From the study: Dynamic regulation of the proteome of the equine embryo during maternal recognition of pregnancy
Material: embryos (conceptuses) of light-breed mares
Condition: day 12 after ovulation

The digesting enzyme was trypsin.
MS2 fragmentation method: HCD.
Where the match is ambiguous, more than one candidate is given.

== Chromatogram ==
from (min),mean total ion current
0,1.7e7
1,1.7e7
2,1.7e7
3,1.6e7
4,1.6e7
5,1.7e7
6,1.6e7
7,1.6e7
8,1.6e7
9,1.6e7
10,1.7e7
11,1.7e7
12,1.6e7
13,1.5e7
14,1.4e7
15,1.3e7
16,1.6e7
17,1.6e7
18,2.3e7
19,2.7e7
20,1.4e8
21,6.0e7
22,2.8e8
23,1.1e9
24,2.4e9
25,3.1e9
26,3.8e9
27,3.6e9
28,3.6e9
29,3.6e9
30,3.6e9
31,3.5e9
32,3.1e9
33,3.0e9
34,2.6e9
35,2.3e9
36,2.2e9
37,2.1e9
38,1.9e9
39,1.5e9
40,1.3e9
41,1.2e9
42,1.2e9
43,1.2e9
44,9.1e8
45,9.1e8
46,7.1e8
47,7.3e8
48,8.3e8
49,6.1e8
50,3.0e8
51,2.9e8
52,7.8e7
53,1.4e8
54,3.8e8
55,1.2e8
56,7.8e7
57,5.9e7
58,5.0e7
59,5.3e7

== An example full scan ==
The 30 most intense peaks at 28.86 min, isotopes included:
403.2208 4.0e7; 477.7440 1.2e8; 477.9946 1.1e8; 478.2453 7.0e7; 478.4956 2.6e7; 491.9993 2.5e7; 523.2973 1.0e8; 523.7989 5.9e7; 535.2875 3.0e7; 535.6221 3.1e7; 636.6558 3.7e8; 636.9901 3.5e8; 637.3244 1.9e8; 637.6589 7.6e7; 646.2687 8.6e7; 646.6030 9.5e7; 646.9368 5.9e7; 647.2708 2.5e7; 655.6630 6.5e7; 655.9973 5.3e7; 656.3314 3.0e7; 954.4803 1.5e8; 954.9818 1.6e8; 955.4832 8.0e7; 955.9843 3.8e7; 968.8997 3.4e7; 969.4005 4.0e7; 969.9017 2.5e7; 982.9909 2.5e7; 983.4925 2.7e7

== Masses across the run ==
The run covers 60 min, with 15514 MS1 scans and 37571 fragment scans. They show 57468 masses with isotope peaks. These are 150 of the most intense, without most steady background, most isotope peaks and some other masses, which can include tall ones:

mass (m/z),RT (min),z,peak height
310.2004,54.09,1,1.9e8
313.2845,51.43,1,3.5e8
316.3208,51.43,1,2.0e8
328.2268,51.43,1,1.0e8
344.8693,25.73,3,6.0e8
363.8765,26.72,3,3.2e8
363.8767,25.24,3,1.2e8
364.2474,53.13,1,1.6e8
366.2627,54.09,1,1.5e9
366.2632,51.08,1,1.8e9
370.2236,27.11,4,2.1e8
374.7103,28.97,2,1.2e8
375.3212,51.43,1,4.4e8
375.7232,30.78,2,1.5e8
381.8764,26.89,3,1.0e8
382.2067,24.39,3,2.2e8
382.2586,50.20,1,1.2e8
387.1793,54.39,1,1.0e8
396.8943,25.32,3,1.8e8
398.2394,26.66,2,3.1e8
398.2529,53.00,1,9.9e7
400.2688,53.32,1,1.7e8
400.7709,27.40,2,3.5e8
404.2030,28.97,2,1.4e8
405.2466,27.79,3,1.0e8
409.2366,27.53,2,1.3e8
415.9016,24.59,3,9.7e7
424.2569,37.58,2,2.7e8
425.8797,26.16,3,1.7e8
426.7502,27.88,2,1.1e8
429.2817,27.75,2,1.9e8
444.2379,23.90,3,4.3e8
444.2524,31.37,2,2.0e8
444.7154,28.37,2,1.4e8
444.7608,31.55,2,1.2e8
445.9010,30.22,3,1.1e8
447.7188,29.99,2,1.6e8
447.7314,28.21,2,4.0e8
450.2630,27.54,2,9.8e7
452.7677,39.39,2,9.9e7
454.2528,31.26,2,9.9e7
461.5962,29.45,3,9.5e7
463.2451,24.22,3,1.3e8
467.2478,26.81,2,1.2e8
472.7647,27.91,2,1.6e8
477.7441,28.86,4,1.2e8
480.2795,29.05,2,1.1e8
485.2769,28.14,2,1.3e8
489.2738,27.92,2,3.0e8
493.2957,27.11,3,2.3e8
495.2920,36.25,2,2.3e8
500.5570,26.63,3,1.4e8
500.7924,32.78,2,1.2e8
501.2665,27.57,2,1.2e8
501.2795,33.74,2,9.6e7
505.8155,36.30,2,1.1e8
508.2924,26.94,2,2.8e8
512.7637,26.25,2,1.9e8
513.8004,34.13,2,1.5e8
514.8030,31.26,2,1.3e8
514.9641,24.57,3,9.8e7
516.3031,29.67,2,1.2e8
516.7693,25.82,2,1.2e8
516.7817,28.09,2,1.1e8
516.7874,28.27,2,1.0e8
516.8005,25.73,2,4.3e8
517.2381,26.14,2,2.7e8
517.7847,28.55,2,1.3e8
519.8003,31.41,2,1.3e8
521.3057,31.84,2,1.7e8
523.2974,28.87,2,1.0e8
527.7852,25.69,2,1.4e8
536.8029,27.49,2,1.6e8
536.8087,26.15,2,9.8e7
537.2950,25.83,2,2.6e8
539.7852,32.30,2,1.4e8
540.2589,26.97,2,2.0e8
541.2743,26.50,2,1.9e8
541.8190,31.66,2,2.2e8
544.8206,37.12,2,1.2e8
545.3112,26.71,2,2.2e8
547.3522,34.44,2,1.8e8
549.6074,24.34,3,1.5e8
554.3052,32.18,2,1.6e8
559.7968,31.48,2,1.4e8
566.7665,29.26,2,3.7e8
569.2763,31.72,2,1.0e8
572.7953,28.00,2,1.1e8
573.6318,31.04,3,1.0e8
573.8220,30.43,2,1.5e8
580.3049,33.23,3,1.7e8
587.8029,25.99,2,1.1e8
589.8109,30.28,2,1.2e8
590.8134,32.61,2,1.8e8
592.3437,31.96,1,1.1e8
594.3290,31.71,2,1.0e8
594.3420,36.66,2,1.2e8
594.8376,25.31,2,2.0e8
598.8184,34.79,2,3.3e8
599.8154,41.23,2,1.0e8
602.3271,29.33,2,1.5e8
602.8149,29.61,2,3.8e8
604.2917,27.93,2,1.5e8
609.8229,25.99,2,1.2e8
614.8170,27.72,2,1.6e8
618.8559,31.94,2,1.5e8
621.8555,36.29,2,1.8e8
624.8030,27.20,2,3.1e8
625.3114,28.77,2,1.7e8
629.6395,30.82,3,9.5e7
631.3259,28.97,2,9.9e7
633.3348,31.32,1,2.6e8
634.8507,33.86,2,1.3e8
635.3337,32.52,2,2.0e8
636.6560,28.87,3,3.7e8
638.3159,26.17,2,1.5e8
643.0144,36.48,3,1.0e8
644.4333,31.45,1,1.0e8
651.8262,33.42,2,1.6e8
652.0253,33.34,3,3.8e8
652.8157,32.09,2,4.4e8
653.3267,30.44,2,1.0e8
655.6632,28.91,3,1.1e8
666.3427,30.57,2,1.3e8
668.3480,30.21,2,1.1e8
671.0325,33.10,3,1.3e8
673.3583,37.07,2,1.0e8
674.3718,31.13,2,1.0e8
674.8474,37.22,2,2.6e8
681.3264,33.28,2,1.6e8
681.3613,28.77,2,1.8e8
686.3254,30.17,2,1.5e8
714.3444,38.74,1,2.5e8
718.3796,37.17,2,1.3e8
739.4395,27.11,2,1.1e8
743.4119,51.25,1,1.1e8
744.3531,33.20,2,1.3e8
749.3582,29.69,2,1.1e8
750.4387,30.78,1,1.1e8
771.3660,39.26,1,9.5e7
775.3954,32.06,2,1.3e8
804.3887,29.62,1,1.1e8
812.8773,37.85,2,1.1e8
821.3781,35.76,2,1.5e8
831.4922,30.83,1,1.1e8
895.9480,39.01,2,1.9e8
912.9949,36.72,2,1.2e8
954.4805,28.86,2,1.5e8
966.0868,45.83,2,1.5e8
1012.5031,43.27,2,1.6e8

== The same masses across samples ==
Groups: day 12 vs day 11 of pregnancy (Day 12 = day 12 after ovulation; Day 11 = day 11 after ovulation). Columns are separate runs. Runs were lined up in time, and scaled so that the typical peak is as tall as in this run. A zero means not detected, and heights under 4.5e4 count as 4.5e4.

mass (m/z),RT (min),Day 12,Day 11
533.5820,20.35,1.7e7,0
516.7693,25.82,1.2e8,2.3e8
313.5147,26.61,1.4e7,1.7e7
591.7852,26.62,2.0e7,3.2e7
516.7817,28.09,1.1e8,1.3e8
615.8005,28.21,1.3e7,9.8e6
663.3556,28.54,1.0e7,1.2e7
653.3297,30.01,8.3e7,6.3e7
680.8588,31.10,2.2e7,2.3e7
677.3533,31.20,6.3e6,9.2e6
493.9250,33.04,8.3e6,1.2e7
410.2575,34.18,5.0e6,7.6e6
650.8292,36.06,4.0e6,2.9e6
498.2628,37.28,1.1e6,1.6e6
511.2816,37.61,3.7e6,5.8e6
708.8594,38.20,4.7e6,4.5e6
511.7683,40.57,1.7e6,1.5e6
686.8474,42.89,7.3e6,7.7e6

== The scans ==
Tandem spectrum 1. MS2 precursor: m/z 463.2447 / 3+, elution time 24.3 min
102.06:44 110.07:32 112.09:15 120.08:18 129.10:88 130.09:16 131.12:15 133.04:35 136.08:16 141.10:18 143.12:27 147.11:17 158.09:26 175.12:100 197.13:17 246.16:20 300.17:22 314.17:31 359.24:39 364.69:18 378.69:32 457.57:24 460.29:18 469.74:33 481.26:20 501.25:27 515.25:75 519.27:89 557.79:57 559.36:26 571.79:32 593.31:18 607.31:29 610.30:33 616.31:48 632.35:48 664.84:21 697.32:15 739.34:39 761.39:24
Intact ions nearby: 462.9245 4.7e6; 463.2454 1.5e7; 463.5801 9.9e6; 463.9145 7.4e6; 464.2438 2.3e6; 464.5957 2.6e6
Peptide: [+57.0215]-RRQEELC[+57.0215]LAR
P(correct): 65%
From: Retinol-binding protein 4 (RBP4, Q28369), if the peptide is right
Peaks accounted for:
102.06 Imm-E
112.09 Imm-R-17
133.04 Imm-C(cam)
158.09 y1-17
175.12 y1
246.16 y2
314.17 b4^2
359.24 y3
378.69 b5^2
457.57 precursor-17^3
481.26 b3-17
515.25 b7^2
519.27 y4
571.79 b8^2
607.31 b9^2
610.30 b4-17
632.35 y5
739.34 b5-17
761.39 y6

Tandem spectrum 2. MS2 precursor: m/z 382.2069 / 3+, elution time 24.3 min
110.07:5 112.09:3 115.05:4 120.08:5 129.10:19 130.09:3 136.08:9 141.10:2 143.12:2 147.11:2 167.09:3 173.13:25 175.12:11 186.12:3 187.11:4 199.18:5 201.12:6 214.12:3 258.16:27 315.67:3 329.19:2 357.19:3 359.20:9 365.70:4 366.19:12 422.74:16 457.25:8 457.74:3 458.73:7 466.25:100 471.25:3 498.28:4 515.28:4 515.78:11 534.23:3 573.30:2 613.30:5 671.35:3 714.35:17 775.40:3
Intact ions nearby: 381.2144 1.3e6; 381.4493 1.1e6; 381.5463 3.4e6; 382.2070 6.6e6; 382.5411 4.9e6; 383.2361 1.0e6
Peptide: GGVSITDRPSR
P(correct): 99%
From: Amine oxidase (LOC100147151, F7CWC8)
Peaks accounted for:
112.09 Imm-R-17
115.05 b2
173.13 internal-SI-28
175.12 y1
186.12 a3
187.11 internal-VS
201.12 internal-SI
214.12 b3
258.16 y4^2
315.67 y5^2
357.19 y6-18^2
359.20 y3
366.19 y6^2
422.74 y7^2
457.25 y8-18^2
457.74 y8-17^2
466.25 y8^2
498.28 y4-17
515.28 b6
515.78 y9^2
613.30 y5-17
714.35 y6-17

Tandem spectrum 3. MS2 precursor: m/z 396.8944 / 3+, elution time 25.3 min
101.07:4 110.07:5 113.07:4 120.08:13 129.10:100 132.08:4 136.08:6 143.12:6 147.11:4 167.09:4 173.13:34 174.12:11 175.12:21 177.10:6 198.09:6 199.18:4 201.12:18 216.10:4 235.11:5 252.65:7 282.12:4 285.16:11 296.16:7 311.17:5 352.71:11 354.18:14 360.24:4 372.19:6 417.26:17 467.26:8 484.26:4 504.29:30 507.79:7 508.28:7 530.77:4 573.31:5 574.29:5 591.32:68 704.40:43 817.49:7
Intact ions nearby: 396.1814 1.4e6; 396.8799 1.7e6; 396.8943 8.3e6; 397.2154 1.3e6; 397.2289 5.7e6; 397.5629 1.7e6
Peptide: [+57.0215]-VQSILSSGGKR
P(correct): 75%
From: GM2 activator protein (GM2A, Q3S4D6), if the peptide is right
Peaks accounted for:
101.07 Imm-Q
129.10 a1
173.13 internal-SI-28
175.12 y1
198.09 internal-QS-18
201.12 internal-SI
216.10 internal-QS
252.65 y5^2
285.16 b2
296.16 y6^2
352.71 y7^2
354.18 b3-18
360.24 y3
372.19 b3
417.26 y4
467.26 b4-18
504.29 y5
507.79 b10^2
508.28 y10-17^2
573.31 y6-18
574.29 y6-17
591.32 y6
704.40 y7
817.49 y8

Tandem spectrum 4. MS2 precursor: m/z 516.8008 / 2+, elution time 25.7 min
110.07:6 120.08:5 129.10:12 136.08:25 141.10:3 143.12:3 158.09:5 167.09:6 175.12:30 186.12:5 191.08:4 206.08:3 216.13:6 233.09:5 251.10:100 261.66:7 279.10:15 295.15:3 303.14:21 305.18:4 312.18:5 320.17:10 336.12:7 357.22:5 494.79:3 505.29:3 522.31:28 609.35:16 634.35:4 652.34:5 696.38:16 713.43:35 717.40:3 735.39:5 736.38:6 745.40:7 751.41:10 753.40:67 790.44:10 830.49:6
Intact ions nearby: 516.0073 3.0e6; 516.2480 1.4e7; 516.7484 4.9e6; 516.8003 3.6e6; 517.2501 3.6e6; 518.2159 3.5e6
Peptide: YRPGTVALR
P(correct): 90%
From: Histone H3 (H3-3B, A0A9R1SHG0)
Peaks accounted for:
136.08 Imm-Y
158.09 y1-17
175.12 y1
303.14 b2-17
320.17 b2
357.22 y7^2
713.43 y7
745.40 b7
Another precursor seems to contribute: DYGSSPLHR/2 at m/z 516.25, with b2 279.10, y2 312.18, b3 336.12, y4 522.31, y5 609.35, y6 696.38, y7 753.40

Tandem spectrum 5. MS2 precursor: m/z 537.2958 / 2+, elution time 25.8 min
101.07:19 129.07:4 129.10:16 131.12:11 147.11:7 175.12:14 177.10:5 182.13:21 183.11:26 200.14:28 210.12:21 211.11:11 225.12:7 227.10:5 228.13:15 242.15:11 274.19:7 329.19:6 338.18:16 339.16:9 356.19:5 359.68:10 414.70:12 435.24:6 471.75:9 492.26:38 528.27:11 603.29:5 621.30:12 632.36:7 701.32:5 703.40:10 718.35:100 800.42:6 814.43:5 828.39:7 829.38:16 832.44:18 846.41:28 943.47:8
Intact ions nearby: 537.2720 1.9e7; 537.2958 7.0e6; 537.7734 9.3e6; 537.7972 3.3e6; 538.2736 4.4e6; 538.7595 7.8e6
Peptide: IQEAGTEVVK
P(correct): 99%
From: Malate dehydrogenase (MDH2, F6TYW4)
Peaks accounted for:
101.07 Imm-Q
129.10 y1-18
147.11 y1
225.12 b2-17
242.15 b2
471.75 y9-18^2
632.36 y6
703.40 y7
814.43 y8-18
832.44 y8
943.47 y9-17

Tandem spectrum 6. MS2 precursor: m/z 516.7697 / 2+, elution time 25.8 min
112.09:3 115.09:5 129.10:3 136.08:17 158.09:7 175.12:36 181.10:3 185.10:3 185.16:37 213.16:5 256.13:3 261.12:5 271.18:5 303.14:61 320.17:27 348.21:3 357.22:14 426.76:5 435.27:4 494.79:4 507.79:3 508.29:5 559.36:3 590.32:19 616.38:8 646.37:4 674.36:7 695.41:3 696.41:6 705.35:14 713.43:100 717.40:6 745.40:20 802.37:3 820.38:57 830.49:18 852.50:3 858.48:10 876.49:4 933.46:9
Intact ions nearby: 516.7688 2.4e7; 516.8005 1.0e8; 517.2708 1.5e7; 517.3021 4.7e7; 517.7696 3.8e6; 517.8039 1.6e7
Peptide: VIDDTNVTR
P(correct): 99%
From: Keratin 18 (KRT18, A0A9L0QY80) (or a close relative)
Peaks accounted for:
112.09 Imm-R-17
158.09 y1-17
175.12 y1
185.16 a2
213.16 b2
590.32 y5
705.35 y6
802.37 y7-18
820.38 y7
933.46 y8

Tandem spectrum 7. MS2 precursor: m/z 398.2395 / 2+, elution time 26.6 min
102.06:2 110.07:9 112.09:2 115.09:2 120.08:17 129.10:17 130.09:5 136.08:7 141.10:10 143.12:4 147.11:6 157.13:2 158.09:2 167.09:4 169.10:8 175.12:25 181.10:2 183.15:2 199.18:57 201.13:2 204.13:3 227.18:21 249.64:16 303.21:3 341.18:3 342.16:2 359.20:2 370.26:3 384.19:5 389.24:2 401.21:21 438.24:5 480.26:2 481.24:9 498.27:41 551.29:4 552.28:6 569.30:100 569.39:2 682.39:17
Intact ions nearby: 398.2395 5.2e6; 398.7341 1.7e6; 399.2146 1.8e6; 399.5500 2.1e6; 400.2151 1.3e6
Peptide: IIAPPER
P(correct): 99%
From: Actin, cytoplasmic 1 (ACTB, P60708)
Peaks accounted for:
102.06 Imm-E
112.09 Imm-R-17
141.10 internal-AP-28
158.09 y1-17
169.10 internal-AP
175.12 y1
199.18 a2
227.18 b2
249.64 y4^2
384.19 y3-17
401.21 y3
480.26 y4-18
481.24 y4-17
498.27 y4
551.29 y5-18
552.28 y5-17
569.30 y5
682.39 y6

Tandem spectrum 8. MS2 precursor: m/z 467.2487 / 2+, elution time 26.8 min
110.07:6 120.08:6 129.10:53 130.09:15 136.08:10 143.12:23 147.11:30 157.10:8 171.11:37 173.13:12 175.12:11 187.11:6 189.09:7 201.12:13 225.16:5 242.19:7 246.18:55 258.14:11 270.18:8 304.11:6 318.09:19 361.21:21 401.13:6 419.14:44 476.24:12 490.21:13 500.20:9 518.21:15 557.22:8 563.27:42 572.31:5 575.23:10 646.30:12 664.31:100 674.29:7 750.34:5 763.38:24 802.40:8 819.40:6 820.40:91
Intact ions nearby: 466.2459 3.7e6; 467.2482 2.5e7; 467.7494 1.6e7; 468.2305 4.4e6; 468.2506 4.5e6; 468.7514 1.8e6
Peptide: LGVTSDDVK
P(correct): 99%
From: Malate dehydrogenase (MDH1, A0A9L0S5Z4)
Peaks accounted for:
129.10 y1-18
130.09 y1-17
143.12 a2
147.11 y1
157.10 internal-GV
171.11 b2
173.13 internal-VT-28
189.09 internal-TS
201.12 internal-VT
242.19 a3
246.18 y2
258.14 internal-GVT
270.18 b3
304.11 internal-TSD
318.09 internal-SDD
361.21 y3
419.14 internal-TSDD
476.24 y4
563.27 y5
646.30 y6-18
664.31 y6
763.38 y7
802.40 y8-18
820.40 y8

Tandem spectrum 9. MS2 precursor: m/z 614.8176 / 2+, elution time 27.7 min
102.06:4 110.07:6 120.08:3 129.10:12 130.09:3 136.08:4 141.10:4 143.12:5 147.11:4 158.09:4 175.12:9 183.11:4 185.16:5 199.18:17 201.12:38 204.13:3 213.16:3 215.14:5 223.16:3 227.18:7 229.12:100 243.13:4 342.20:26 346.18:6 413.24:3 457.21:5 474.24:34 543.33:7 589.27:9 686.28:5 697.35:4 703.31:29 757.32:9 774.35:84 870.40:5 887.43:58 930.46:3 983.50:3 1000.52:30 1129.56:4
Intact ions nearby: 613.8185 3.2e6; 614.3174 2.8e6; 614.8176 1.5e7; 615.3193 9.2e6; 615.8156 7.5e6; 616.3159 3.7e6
Peptide: VEIIANDQGNR
P(correct): 90%
Alternatives: VEILANDQGNR (5%)
From: Heat shock cognate 71 kDa protein (HSPA8, A2Q0Z1)
Peaks accounted for (best match):
102.06 Imm-E
158.09 y1-17
175.12 y1
199.18 internal-II-28
201.12 a2
215.14 internal-EI-28
227.18 internal-II
229.12 b2
243.13 internal-EI
342.20 b3
346.18 y3
457.21 y4-17
474.24 y4
589.27 y5
686.28 y6-17
703.31 y6
757.32 y7-17
774.35 y7
870.40 y8-17
887.43 y8
983.50 y9-17
1000.52 y9
1129.56 y10

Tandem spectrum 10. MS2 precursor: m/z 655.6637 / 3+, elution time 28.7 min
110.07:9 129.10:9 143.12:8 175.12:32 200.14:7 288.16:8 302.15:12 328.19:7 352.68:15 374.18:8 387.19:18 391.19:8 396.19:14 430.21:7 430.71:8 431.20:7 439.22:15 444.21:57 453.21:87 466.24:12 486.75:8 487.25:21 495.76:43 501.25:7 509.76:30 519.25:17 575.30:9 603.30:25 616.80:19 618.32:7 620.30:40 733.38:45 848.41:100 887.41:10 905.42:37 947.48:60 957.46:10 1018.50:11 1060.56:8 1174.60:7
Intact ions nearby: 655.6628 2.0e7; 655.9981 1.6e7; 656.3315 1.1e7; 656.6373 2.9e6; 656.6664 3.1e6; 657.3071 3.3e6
Peptide: [+57.0215]-THGIHTSNIVDLTQTDR
P(correct): 70%
Alternatives: TH[+57.0215]GIHTSNIVDLTQTDR (5%)
From: Uterocalin (Q28388), if the peptide is right
Peaks accounted for (best match):
110.07 Imm-H
175.12 y1
302.15 b5^2
352.68 b6^2
387.19 b7-18^2
391.19 y3
396.19 b7^2
444.21 b8-18^2
453.21 b8^2
466.24 b4
509.76 b9^2
519.25 y4
575.30 a5
603.30 b5
616.80 b11^2
620.30 y5
733.38 y6
848.41 y7
887.41 b8-18
905.42 b8
947.48 y8
1018.50 b9
1060.56 y9
1174.60 y10

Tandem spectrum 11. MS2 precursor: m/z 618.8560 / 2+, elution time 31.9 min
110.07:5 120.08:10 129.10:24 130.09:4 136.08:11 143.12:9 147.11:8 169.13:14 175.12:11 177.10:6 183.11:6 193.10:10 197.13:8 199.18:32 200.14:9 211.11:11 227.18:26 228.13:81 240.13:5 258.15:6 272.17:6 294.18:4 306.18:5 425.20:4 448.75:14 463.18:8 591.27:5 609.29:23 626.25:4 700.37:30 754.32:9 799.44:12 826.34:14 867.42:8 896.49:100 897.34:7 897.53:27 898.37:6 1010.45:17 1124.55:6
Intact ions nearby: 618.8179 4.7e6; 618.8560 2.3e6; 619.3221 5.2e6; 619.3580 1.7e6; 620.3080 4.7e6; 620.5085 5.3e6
Peptide: LNIPVSQVNPR
P(correct): 99%
From: Sodium/potassium-transporting ATPase subunit alpha-1 (ATP1A1, P18907)
Peaks accounted for:
169.13 internal-PV-28
175.12 y1
197.13 internal-PV
200.14 a2
211.11 b2-17
228.13 b2
272.17 y2
448.75 y8^2
700.37 y6
799.44 y7
896.49 y8

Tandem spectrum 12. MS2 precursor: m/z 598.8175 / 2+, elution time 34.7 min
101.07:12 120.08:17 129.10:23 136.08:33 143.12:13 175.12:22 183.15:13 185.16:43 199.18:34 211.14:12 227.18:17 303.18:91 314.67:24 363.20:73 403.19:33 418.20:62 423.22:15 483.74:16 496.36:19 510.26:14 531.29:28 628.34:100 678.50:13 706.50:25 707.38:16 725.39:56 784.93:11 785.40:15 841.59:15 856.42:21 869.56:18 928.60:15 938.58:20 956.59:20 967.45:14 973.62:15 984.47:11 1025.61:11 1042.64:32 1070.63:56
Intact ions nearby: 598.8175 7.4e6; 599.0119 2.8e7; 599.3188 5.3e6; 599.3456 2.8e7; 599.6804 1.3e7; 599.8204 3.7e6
Peptide: LVQAFQFTDK
P(correct): 90%
From: Peroxiredoxin-1 (PRDX1, F6S6J4)
Peaks accounted for:
101.07 Imm-Q
120.08 Imm-F
129.10 y1-18
185.16 a2
483.74 y8-18^2
510.26 y4
856.42 y7
967.45 y8-17
984.47 y8

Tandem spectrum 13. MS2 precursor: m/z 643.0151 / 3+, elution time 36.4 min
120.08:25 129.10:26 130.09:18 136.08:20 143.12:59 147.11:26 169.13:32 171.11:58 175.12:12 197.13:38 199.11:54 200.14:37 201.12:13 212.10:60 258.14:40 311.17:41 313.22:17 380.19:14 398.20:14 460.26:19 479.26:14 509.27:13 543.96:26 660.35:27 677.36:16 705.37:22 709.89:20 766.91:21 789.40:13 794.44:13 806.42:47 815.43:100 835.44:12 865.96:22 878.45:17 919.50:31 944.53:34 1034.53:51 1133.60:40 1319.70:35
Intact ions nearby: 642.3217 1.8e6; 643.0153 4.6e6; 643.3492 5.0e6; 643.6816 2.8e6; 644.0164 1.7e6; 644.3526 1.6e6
Peptide: VPTPNVSVVDLTC[+57.0215]RLEK
P(correct): 99%
From: Glyceraldehyde-3-phosphate dehydrogenase (GAPDH, A0A9L0SCR2)
Peaks accounted for:
129.10 y1-18
130.09 y1-17
147.11 y1
169.13 a2
171.11 internal-PT-28
197.13 b2
199.11 internal-PT
212.10 internal-PN
258.14 y2-18
311.17 internal-PNV
398.20 internal-PNVS
460.26 y7^2
509.27 b5
543.96 y14^3
660.35 y11^2
677.36 b7-18
705.37 y5
709.89 y12^2
766.91 y13^2
794.44 b8
806.42 y6
815.43 y14^2
865.96 y15^2
919.50 y7
1034.53 y8
1133.60 y9
1319.70 y11

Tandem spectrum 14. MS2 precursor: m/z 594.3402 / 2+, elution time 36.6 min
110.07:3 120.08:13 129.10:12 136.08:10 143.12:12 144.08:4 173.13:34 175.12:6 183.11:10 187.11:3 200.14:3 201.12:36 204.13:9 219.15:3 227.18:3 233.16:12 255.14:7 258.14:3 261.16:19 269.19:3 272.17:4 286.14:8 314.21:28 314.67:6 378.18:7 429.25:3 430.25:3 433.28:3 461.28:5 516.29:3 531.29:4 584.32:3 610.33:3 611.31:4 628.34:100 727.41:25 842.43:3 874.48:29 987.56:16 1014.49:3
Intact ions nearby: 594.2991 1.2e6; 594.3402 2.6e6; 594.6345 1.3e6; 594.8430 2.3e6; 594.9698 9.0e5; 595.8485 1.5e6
Peptide: SILFVPTSAPR
P(correct): 99%
From: Endoplasmin (HSP90B1, A0A9L0T291)
Peaks accounted for:
120.08 Imm-F
173.13 a2
175.12 y1
183.11 b2-18
201.12 b2
227.18 internal-IL
233.16 internal-LF-28
255.14 y2-17
261.16 internal-LF
272.17 y2
286.14 internal-PTS
314.21 b3
314.67 y6^2
433.28 a4
461.28 b4
531.29 y5
610.33 y6-18
611.31 y6-17
628.34 y6
727.41 y7
874.48 y8
987.56 y9

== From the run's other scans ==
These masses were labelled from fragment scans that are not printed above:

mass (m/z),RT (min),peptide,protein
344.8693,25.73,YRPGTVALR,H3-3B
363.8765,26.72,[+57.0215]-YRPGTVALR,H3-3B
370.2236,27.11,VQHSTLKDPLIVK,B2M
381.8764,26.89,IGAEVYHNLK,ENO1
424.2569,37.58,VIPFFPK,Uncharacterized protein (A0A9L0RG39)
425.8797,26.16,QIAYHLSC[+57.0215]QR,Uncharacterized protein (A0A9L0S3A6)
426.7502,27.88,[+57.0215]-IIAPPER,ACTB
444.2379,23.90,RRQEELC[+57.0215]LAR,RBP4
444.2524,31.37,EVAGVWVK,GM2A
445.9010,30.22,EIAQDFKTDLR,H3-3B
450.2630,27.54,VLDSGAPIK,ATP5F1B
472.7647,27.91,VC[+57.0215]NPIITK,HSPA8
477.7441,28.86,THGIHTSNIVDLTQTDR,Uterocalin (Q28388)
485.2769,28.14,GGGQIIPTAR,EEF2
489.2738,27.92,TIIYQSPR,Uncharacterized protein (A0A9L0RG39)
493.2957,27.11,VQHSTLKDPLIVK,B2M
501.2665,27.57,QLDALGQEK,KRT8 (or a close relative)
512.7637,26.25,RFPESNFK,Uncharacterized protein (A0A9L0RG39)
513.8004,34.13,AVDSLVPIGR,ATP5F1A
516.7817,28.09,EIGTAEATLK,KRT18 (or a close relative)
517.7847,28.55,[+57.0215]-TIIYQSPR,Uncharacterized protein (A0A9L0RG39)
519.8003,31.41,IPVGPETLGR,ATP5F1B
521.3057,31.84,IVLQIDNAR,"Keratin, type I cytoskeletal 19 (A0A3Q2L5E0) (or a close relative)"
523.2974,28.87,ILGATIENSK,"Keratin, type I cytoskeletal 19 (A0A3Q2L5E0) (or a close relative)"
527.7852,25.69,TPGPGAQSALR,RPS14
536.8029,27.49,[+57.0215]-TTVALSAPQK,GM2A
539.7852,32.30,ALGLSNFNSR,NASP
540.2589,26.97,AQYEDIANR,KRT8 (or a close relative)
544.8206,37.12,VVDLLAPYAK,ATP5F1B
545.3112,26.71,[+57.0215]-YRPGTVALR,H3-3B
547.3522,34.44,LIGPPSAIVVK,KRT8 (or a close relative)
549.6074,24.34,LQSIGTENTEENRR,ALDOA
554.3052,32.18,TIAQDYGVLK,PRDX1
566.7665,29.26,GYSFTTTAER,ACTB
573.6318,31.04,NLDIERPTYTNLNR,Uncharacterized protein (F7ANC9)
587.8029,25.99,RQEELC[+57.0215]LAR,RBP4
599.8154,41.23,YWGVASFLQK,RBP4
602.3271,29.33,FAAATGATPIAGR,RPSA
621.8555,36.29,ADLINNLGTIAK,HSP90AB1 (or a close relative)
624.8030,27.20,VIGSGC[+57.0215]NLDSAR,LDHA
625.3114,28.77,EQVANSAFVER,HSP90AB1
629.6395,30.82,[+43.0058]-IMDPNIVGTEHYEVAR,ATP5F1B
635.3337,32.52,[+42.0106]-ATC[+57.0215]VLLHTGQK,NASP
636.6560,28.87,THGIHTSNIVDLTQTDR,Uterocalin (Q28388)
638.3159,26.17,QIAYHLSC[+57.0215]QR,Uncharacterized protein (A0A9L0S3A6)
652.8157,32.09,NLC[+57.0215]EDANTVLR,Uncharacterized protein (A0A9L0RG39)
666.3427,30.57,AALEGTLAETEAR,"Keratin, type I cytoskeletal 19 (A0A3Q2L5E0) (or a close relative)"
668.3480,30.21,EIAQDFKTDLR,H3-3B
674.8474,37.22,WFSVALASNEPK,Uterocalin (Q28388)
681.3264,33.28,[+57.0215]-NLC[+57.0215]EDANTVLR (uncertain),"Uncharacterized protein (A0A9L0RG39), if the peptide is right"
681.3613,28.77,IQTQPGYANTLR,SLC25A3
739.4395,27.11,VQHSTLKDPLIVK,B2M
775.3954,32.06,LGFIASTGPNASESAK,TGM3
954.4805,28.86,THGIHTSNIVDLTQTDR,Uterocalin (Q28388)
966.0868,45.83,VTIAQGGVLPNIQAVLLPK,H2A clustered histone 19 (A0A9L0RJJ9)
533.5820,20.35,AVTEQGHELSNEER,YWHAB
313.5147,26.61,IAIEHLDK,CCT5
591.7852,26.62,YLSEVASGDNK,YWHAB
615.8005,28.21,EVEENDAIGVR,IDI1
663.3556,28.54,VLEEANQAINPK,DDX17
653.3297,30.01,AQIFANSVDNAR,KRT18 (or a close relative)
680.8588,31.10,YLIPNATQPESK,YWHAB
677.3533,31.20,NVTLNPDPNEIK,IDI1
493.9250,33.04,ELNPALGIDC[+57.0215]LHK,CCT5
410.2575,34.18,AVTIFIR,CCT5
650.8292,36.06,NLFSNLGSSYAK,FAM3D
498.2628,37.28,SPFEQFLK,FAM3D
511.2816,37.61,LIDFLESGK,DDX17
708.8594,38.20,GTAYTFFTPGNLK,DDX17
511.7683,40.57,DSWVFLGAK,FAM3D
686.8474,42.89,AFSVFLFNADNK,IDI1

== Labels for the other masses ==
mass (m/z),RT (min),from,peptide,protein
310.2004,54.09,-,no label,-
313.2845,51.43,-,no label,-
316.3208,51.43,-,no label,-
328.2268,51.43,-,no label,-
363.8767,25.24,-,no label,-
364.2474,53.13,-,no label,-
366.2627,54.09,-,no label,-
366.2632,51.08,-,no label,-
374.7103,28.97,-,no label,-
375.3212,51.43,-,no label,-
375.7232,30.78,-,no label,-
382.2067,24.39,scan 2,GGVSITDRPSR,Amine oxidase (F7CWC8)
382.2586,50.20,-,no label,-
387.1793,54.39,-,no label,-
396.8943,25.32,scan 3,[+57.0215]-VQSILSSGGKR (uncertain),"GM2A, if the peptide is right"
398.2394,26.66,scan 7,IIAPPER,ACTB
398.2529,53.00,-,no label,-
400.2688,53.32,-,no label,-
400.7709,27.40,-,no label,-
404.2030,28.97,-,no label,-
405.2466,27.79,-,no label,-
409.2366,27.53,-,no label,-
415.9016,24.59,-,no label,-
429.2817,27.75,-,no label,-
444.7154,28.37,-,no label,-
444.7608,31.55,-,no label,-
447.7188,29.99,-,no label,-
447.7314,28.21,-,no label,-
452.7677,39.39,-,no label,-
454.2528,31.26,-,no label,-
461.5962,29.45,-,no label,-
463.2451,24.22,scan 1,[+57.0215]-RRQEELC[+57.0215]LAR (uncertain),"RBP4, if the peptide is right"
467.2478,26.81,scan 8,LGVTSDDVK,MDH1
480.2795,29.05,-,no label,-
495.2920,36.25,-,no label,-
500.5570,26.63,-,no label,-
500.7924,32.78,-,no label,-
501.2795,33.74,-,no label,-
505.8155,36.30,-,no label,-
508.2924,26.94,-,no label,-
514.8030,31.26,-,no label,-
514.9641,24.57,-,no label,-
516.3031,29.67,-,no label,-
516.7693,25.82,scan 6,VIDDTNVTR,KRT18 (or a close relative)
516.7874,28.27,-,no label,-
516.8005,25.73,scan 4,YRPGTVALR,H3-3B
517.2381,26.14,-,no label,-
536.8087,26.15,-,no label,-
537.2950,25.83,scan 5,IQEAGTEVVK,MDH2
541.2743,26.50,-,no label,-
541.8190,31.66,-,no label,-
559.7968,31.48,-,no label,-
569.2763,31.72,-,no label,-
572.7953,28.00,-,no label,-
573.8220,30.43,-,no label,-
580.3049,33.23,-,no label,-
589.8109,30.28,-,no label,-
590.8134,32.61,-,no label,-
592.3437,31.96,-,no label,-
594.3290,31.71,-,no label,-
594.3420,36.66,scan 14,SILFVPTSAPR,HSP90B1
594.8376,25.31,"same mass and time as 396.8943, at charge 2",[+57.0215]-VQSILSSGGKR (uncertain),"GM2A, if the peptide is right"
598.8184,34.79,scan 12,LVQAFQFTDK,PRDX1
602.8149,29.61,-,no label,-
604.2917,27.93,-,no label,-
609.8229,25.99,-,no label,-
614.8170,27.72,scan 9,VEIIANDQGNR,HSPA8
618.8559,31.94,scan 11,LNIPVSQVNPR,ATP1A1
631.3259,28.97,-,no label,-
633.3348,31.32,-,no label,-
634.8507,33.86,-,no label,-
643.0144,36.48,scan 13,VPTPNVSVVDLTC[+57.0215]RLEK,GAPDH
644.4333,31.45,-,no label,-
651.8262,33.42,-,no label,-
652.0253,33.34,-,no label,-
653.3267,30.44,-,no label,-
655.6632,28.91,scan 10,[+57.0215]-THGIHTSNIVDLTQTDR (uncertain),"Uterocalin (Q28388), if the peptide is right"
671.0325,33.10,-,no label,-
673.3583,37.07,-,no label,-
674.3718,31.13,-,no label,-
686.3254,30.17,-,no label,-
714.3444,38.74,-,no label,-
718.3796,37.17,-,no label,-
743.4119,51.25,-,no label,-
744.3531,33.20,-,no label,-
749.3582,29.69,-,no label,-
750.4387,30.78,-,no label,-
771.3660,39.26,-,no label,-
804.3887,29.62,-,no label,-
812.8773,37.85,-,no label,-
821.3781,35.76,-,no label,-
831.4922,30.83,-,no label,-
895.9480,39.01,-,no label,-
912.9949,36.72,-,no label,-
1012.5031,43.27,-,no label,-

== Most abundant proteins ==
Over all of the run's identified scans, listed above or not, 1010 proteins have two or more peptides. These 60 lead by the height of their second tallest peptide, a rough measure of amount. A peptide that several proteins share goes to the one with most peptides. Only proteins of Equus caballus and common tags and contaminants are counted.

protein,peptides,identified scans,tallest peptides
"Actin, cytoplasmic 1 (ACTB, P60708)",23,62,5.9e8 3.8e8 3.7e8
"Histone H3 (H3-3B, A0A9R1SHG0)",8,16,6.0e8 3.4e8 1.1e8
"Peroxiredoxin-1 (PRDX1, F6S6J4)",13,28,3.3e8 3.1e8 1.6e8
"Uncharacterized protein (LOC102148236, A0A9L0RG39)",14,48,4.4e8 3.0e8 2.7e8
Uterocalin (Q28388),22,66,3.7e8 2.6e8 8.4e7
"Heat shock protein HSP 90-beta (HSP90AB1, Q9GKX8)",34,82,2.3e8 2.2e8 1.9e8
"Elongation factor 1-alpha 1 (EEF1A1, A2Q0Z0)",18,32,4.0e8 2.0e8 4.8e7
"GM2 activator protein (GM2A, Q3S4D6)",11,24,2.0e8 2.0e8 1.6e8
"Keratin, type II cytoskeletal 8 (KRT8, F6WKL7)",25,66,2.0e8 1.8e8 1.2e8
"Heat shock cognate 71 kDa protein (HSPA8, A2Q0Z1)",30,69,1.6e8 1.6e8 1.5e8
"Fructose-bisphosphate aldolase (ALDOA, A0A3Q2L254)",15,34,1.6e8 1.5e8 7.0e7
H2A clustered histone 19 (A0A9L0RJJ9),8,13,3.7e8 1.5e8 1.1e8
"Aldo-keto reductase family 1 member A1 (NASP, F7CBN0)",19,44,2.0e8 1.4e8 9.5e7
"Keratin, type I cytoskeletal 19 (A0A3Q2L5E0)",28,78,1.7e8 1.3e8 1.0e8
"Glyceraldehyde-3-phosphate dehydrogenase (GAPDH, A0A9L0SCR2)",15,35,2.9e8 1.3e8 1.1e8
"H(+)-transporting two-sector ATPase (ATP5F1B, A0A9L0TKA3)",22,65,1.3e8 1.2e8 9.8e7
"Elongation factor 2 (EEF2, F6UUS3)",43,82,1.3e8 1.1e8 8.8e7
"Keratin 18 (KRT18, A0A9L0QY80)",25,46,1.2e8 1.1e8 9.4e7
"Retinol-binding protein 4 (RBP4, Q28369)",8,26,4.3e8 1.1e8 1.0e8
"Amine oxidase (LOC100147151, F7CWC8)",23,66,2.2e8 9.8e7 9.5e7
Uncharacterized protein (F7ANC9),25,67,1.0e8 9.7e7 6.1e7
"ATP synthase subunit alpha (ATP5F1A, F6XUJ2)",28,66,1.5e8 9.5e7 8.0e7
"Malate dehydrogenase (MDH2, F6TYW4)",18,51,2.6e8 9.4e7 7.6e7
"Histone H2B (H2AC8, A0A9L0R2L2)",7,12,3.4e8 9.4e7 5.2e7
"phosphopyruvate hydratase (ENO1, A0A3Q2IEM4)",23,55,1.0e8 8.7e7 8.4e7
"Malate dehydrogenase (MDH1, A0A9L0S5Z4)",9,20,1.2e8 8.6e7 2.1e7
Histone H4 (A0A9L0RSJ9),12,41,3.2e8 8.0e7 6.0e7
"60 kDa heat shock protein, mitochondrial (HSPD1, A0A9L0S8L8)",25,55,7.8e7 7.5e7 6.6e7
"Tubulin beta chain (TUBB4A, A0A3Q2H3R5)",26,77,1.1e8 7.1e7 3.4e7
"ADP/ATP translocase (SLC25A5, F7BIR2)",14,20,8.2e7 7.1e7 5.3e7
"Aspartate aminotransferase, mitochondrial (GOT2, P08907)",14,42,9.5e7 7.0e7 6.9e7
"Protein disulfide-isomerase (PDIA3, A0A9L0SBW6)",31,66,8.4e7 6.9e7 6.7e7
"Cytosolic non-specific dipeptidase (CNDP2, F7B5P1)",19,35,6.5e7 6.5e7 3.8e7
"Polyubiquitin-B (UBB, Q8MKD1)",6,15,1.2e8 6.5e7 6.0e7
"Tartrate-resistant acid phosphatase type 5 (ACP5, F6WFF6)",13,45,7.1e7 6.4e7 5.8e7
"Small ribosomal subunit protein uS5 (RPS2, A0A5F5Q172)",9,16,6.7e7 6.3e7 3.2e7
"Endoplasmin (HSP90B1, A0A9L0T291)",26,44,1.2e8 6.2e7 4.6e7
"Phospholipase A2 (PLA2G2A, A0A9L0RFD9)",10,24,8.6e7 6.2e7 5.2e7
"Sodium/potassium-transporting ATPase subunit alpha-1 (ATP1A1, P18907)",38,69,1.5e8 6.0e7 5.1e7
Calreticulin (A0A9L0RBQ7),13,29,8.1e7 5.9e7 5.6e7
"Poly(rC) binding protein 1 (PCBP1, A0A9L0SKS1)",6,12,7.0e7 5.9e7 4.4e7
"Endoplasmic reticulum chaperone BIP (HSPA5, F6YG82)",24,48,6.0e7 5.8e7 5.4e7
"Peptidyl-prolyl cis-trans isomerase (PPIA, F6X6A6)",14,36,7.3e7 5.7e7 5.5e7
"Beta-2-microglobulin (B2M, P30441)",9,30,2.3e8 5.7e7 3.3e7
"L-lactate dehydrogenase (LDHA, A0A9L0S7B8)",17,30,3.1e8 5.5e7 4.1e7
"Large ribosomal subunit protein uL30 (RPL7, A0A3Q2IA43)",15,28,6.5e7 5.4e7 3.0e7
"L-lactate dehydrogenase (LDHB, A0A3Q2LJK9)",11,28,7.3e7 5.3e7 3.8e7
"Non-selective voltage-gated ion channel VDAC2 (VDAC2, A0A9L0STX8)",8,17,5.4e7 5.3e7 4.1e7
"H1.5 linker histone, cluster member (H1-5, A0A9L0T952)",8,8,6.1e7 5.2e7 7.8e6
"Annexin (ANXA2, A0A9L0RJG1)",16,27,6.0e7 4.9e7 2.3e7
"Triosephosphate isomerase (TPI1, F6TZS9)",12,21,5.5e7 4.8e7 2.2e7
"Small ribosomal subunit protein uS2 (RPSA, B8K1X7)",11,21,1.5e8 4.7e7 1.3e7
"Stanniocalcin-1 (STC1, A0A9L0R8G6)",8,12,5.2e7 4.7e7 2.8e7
"Pseudouridine-5'-phosphatase (PUDP, A0A3Q2IC83)",15,38,5.4e7 4.6e7 3.4e7
"14-3-3 protein epsilon (YWHAE, F6XA04)",9,27,5.0e7 4.5e7 3.2e7
"Small ribosomal subunit protein eS19 (RPS19, A0A3Q2I637)",8,14,5.5e7 4.5e7 2.0e7
"ATP synthase peripheral stalk subunit OSCP, mitochondrial (ATP5PO, A0A9L0SXV8)",8,18,4.5e7 4.4e7 4.1e7
"Beta-1,4-galactosyltransferase (B4GALT1, A0A3Q2HJJ4)",9,20,5.0e7 4.3e7 2.6e7
"ATP synthase subunit gamma (ATP5F1C, A0A3Q2HP00)",10,19,4.3e7 4.3e7 2.9e7
"Stress-70 protein, mitochondrial (HSPA9, F7C373)",16,37,7.4e7 4.2e7 3.2e7

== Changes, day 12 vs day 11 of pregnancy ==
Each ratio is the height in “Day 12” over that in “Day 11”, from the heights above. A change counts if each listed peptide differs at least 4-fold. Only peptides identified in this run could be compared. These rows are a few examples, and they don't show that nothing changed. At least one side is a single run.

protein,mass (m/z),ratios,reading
"FAM3 metabolism regulating signaling molecule D (FAM3D, F7B5J2)","650.8292, 511.7683, 498.2628","1.4, 1.1, 0.69",no clear change
"Tyrosine 3-monooxygenase/tryptophan 5-monooxygenase activation protein beta (YWHAB, A0A9L0RLM0)","680.8588, 591.7852, 533.5820","0.96, 0.62, over 380",no clear change
"isopentenyl-diphosphate Delta-isomerase (IDI1, F6S2D0)","615.8005, 686.8474, 677.3533","1.3, 0.95, 0.68",no clear change
"Keratin 18 (KRT18, A0A9L0QY80)","516.7693, 516.7817, 653.3297","0.52, 0.85, 1.3",no clear change
"RNA helicase (DDX17, A0A3Q2H9C5)","663.3556, 708.8594, 511.2816","0.83, 1, 0.64",no clear change
"T-complex protein 1 subunit epsilon (CCT5, F6UH83)","313.5147, 493.9250, 410.2575","0.82, 0.69, 0.66",no clear change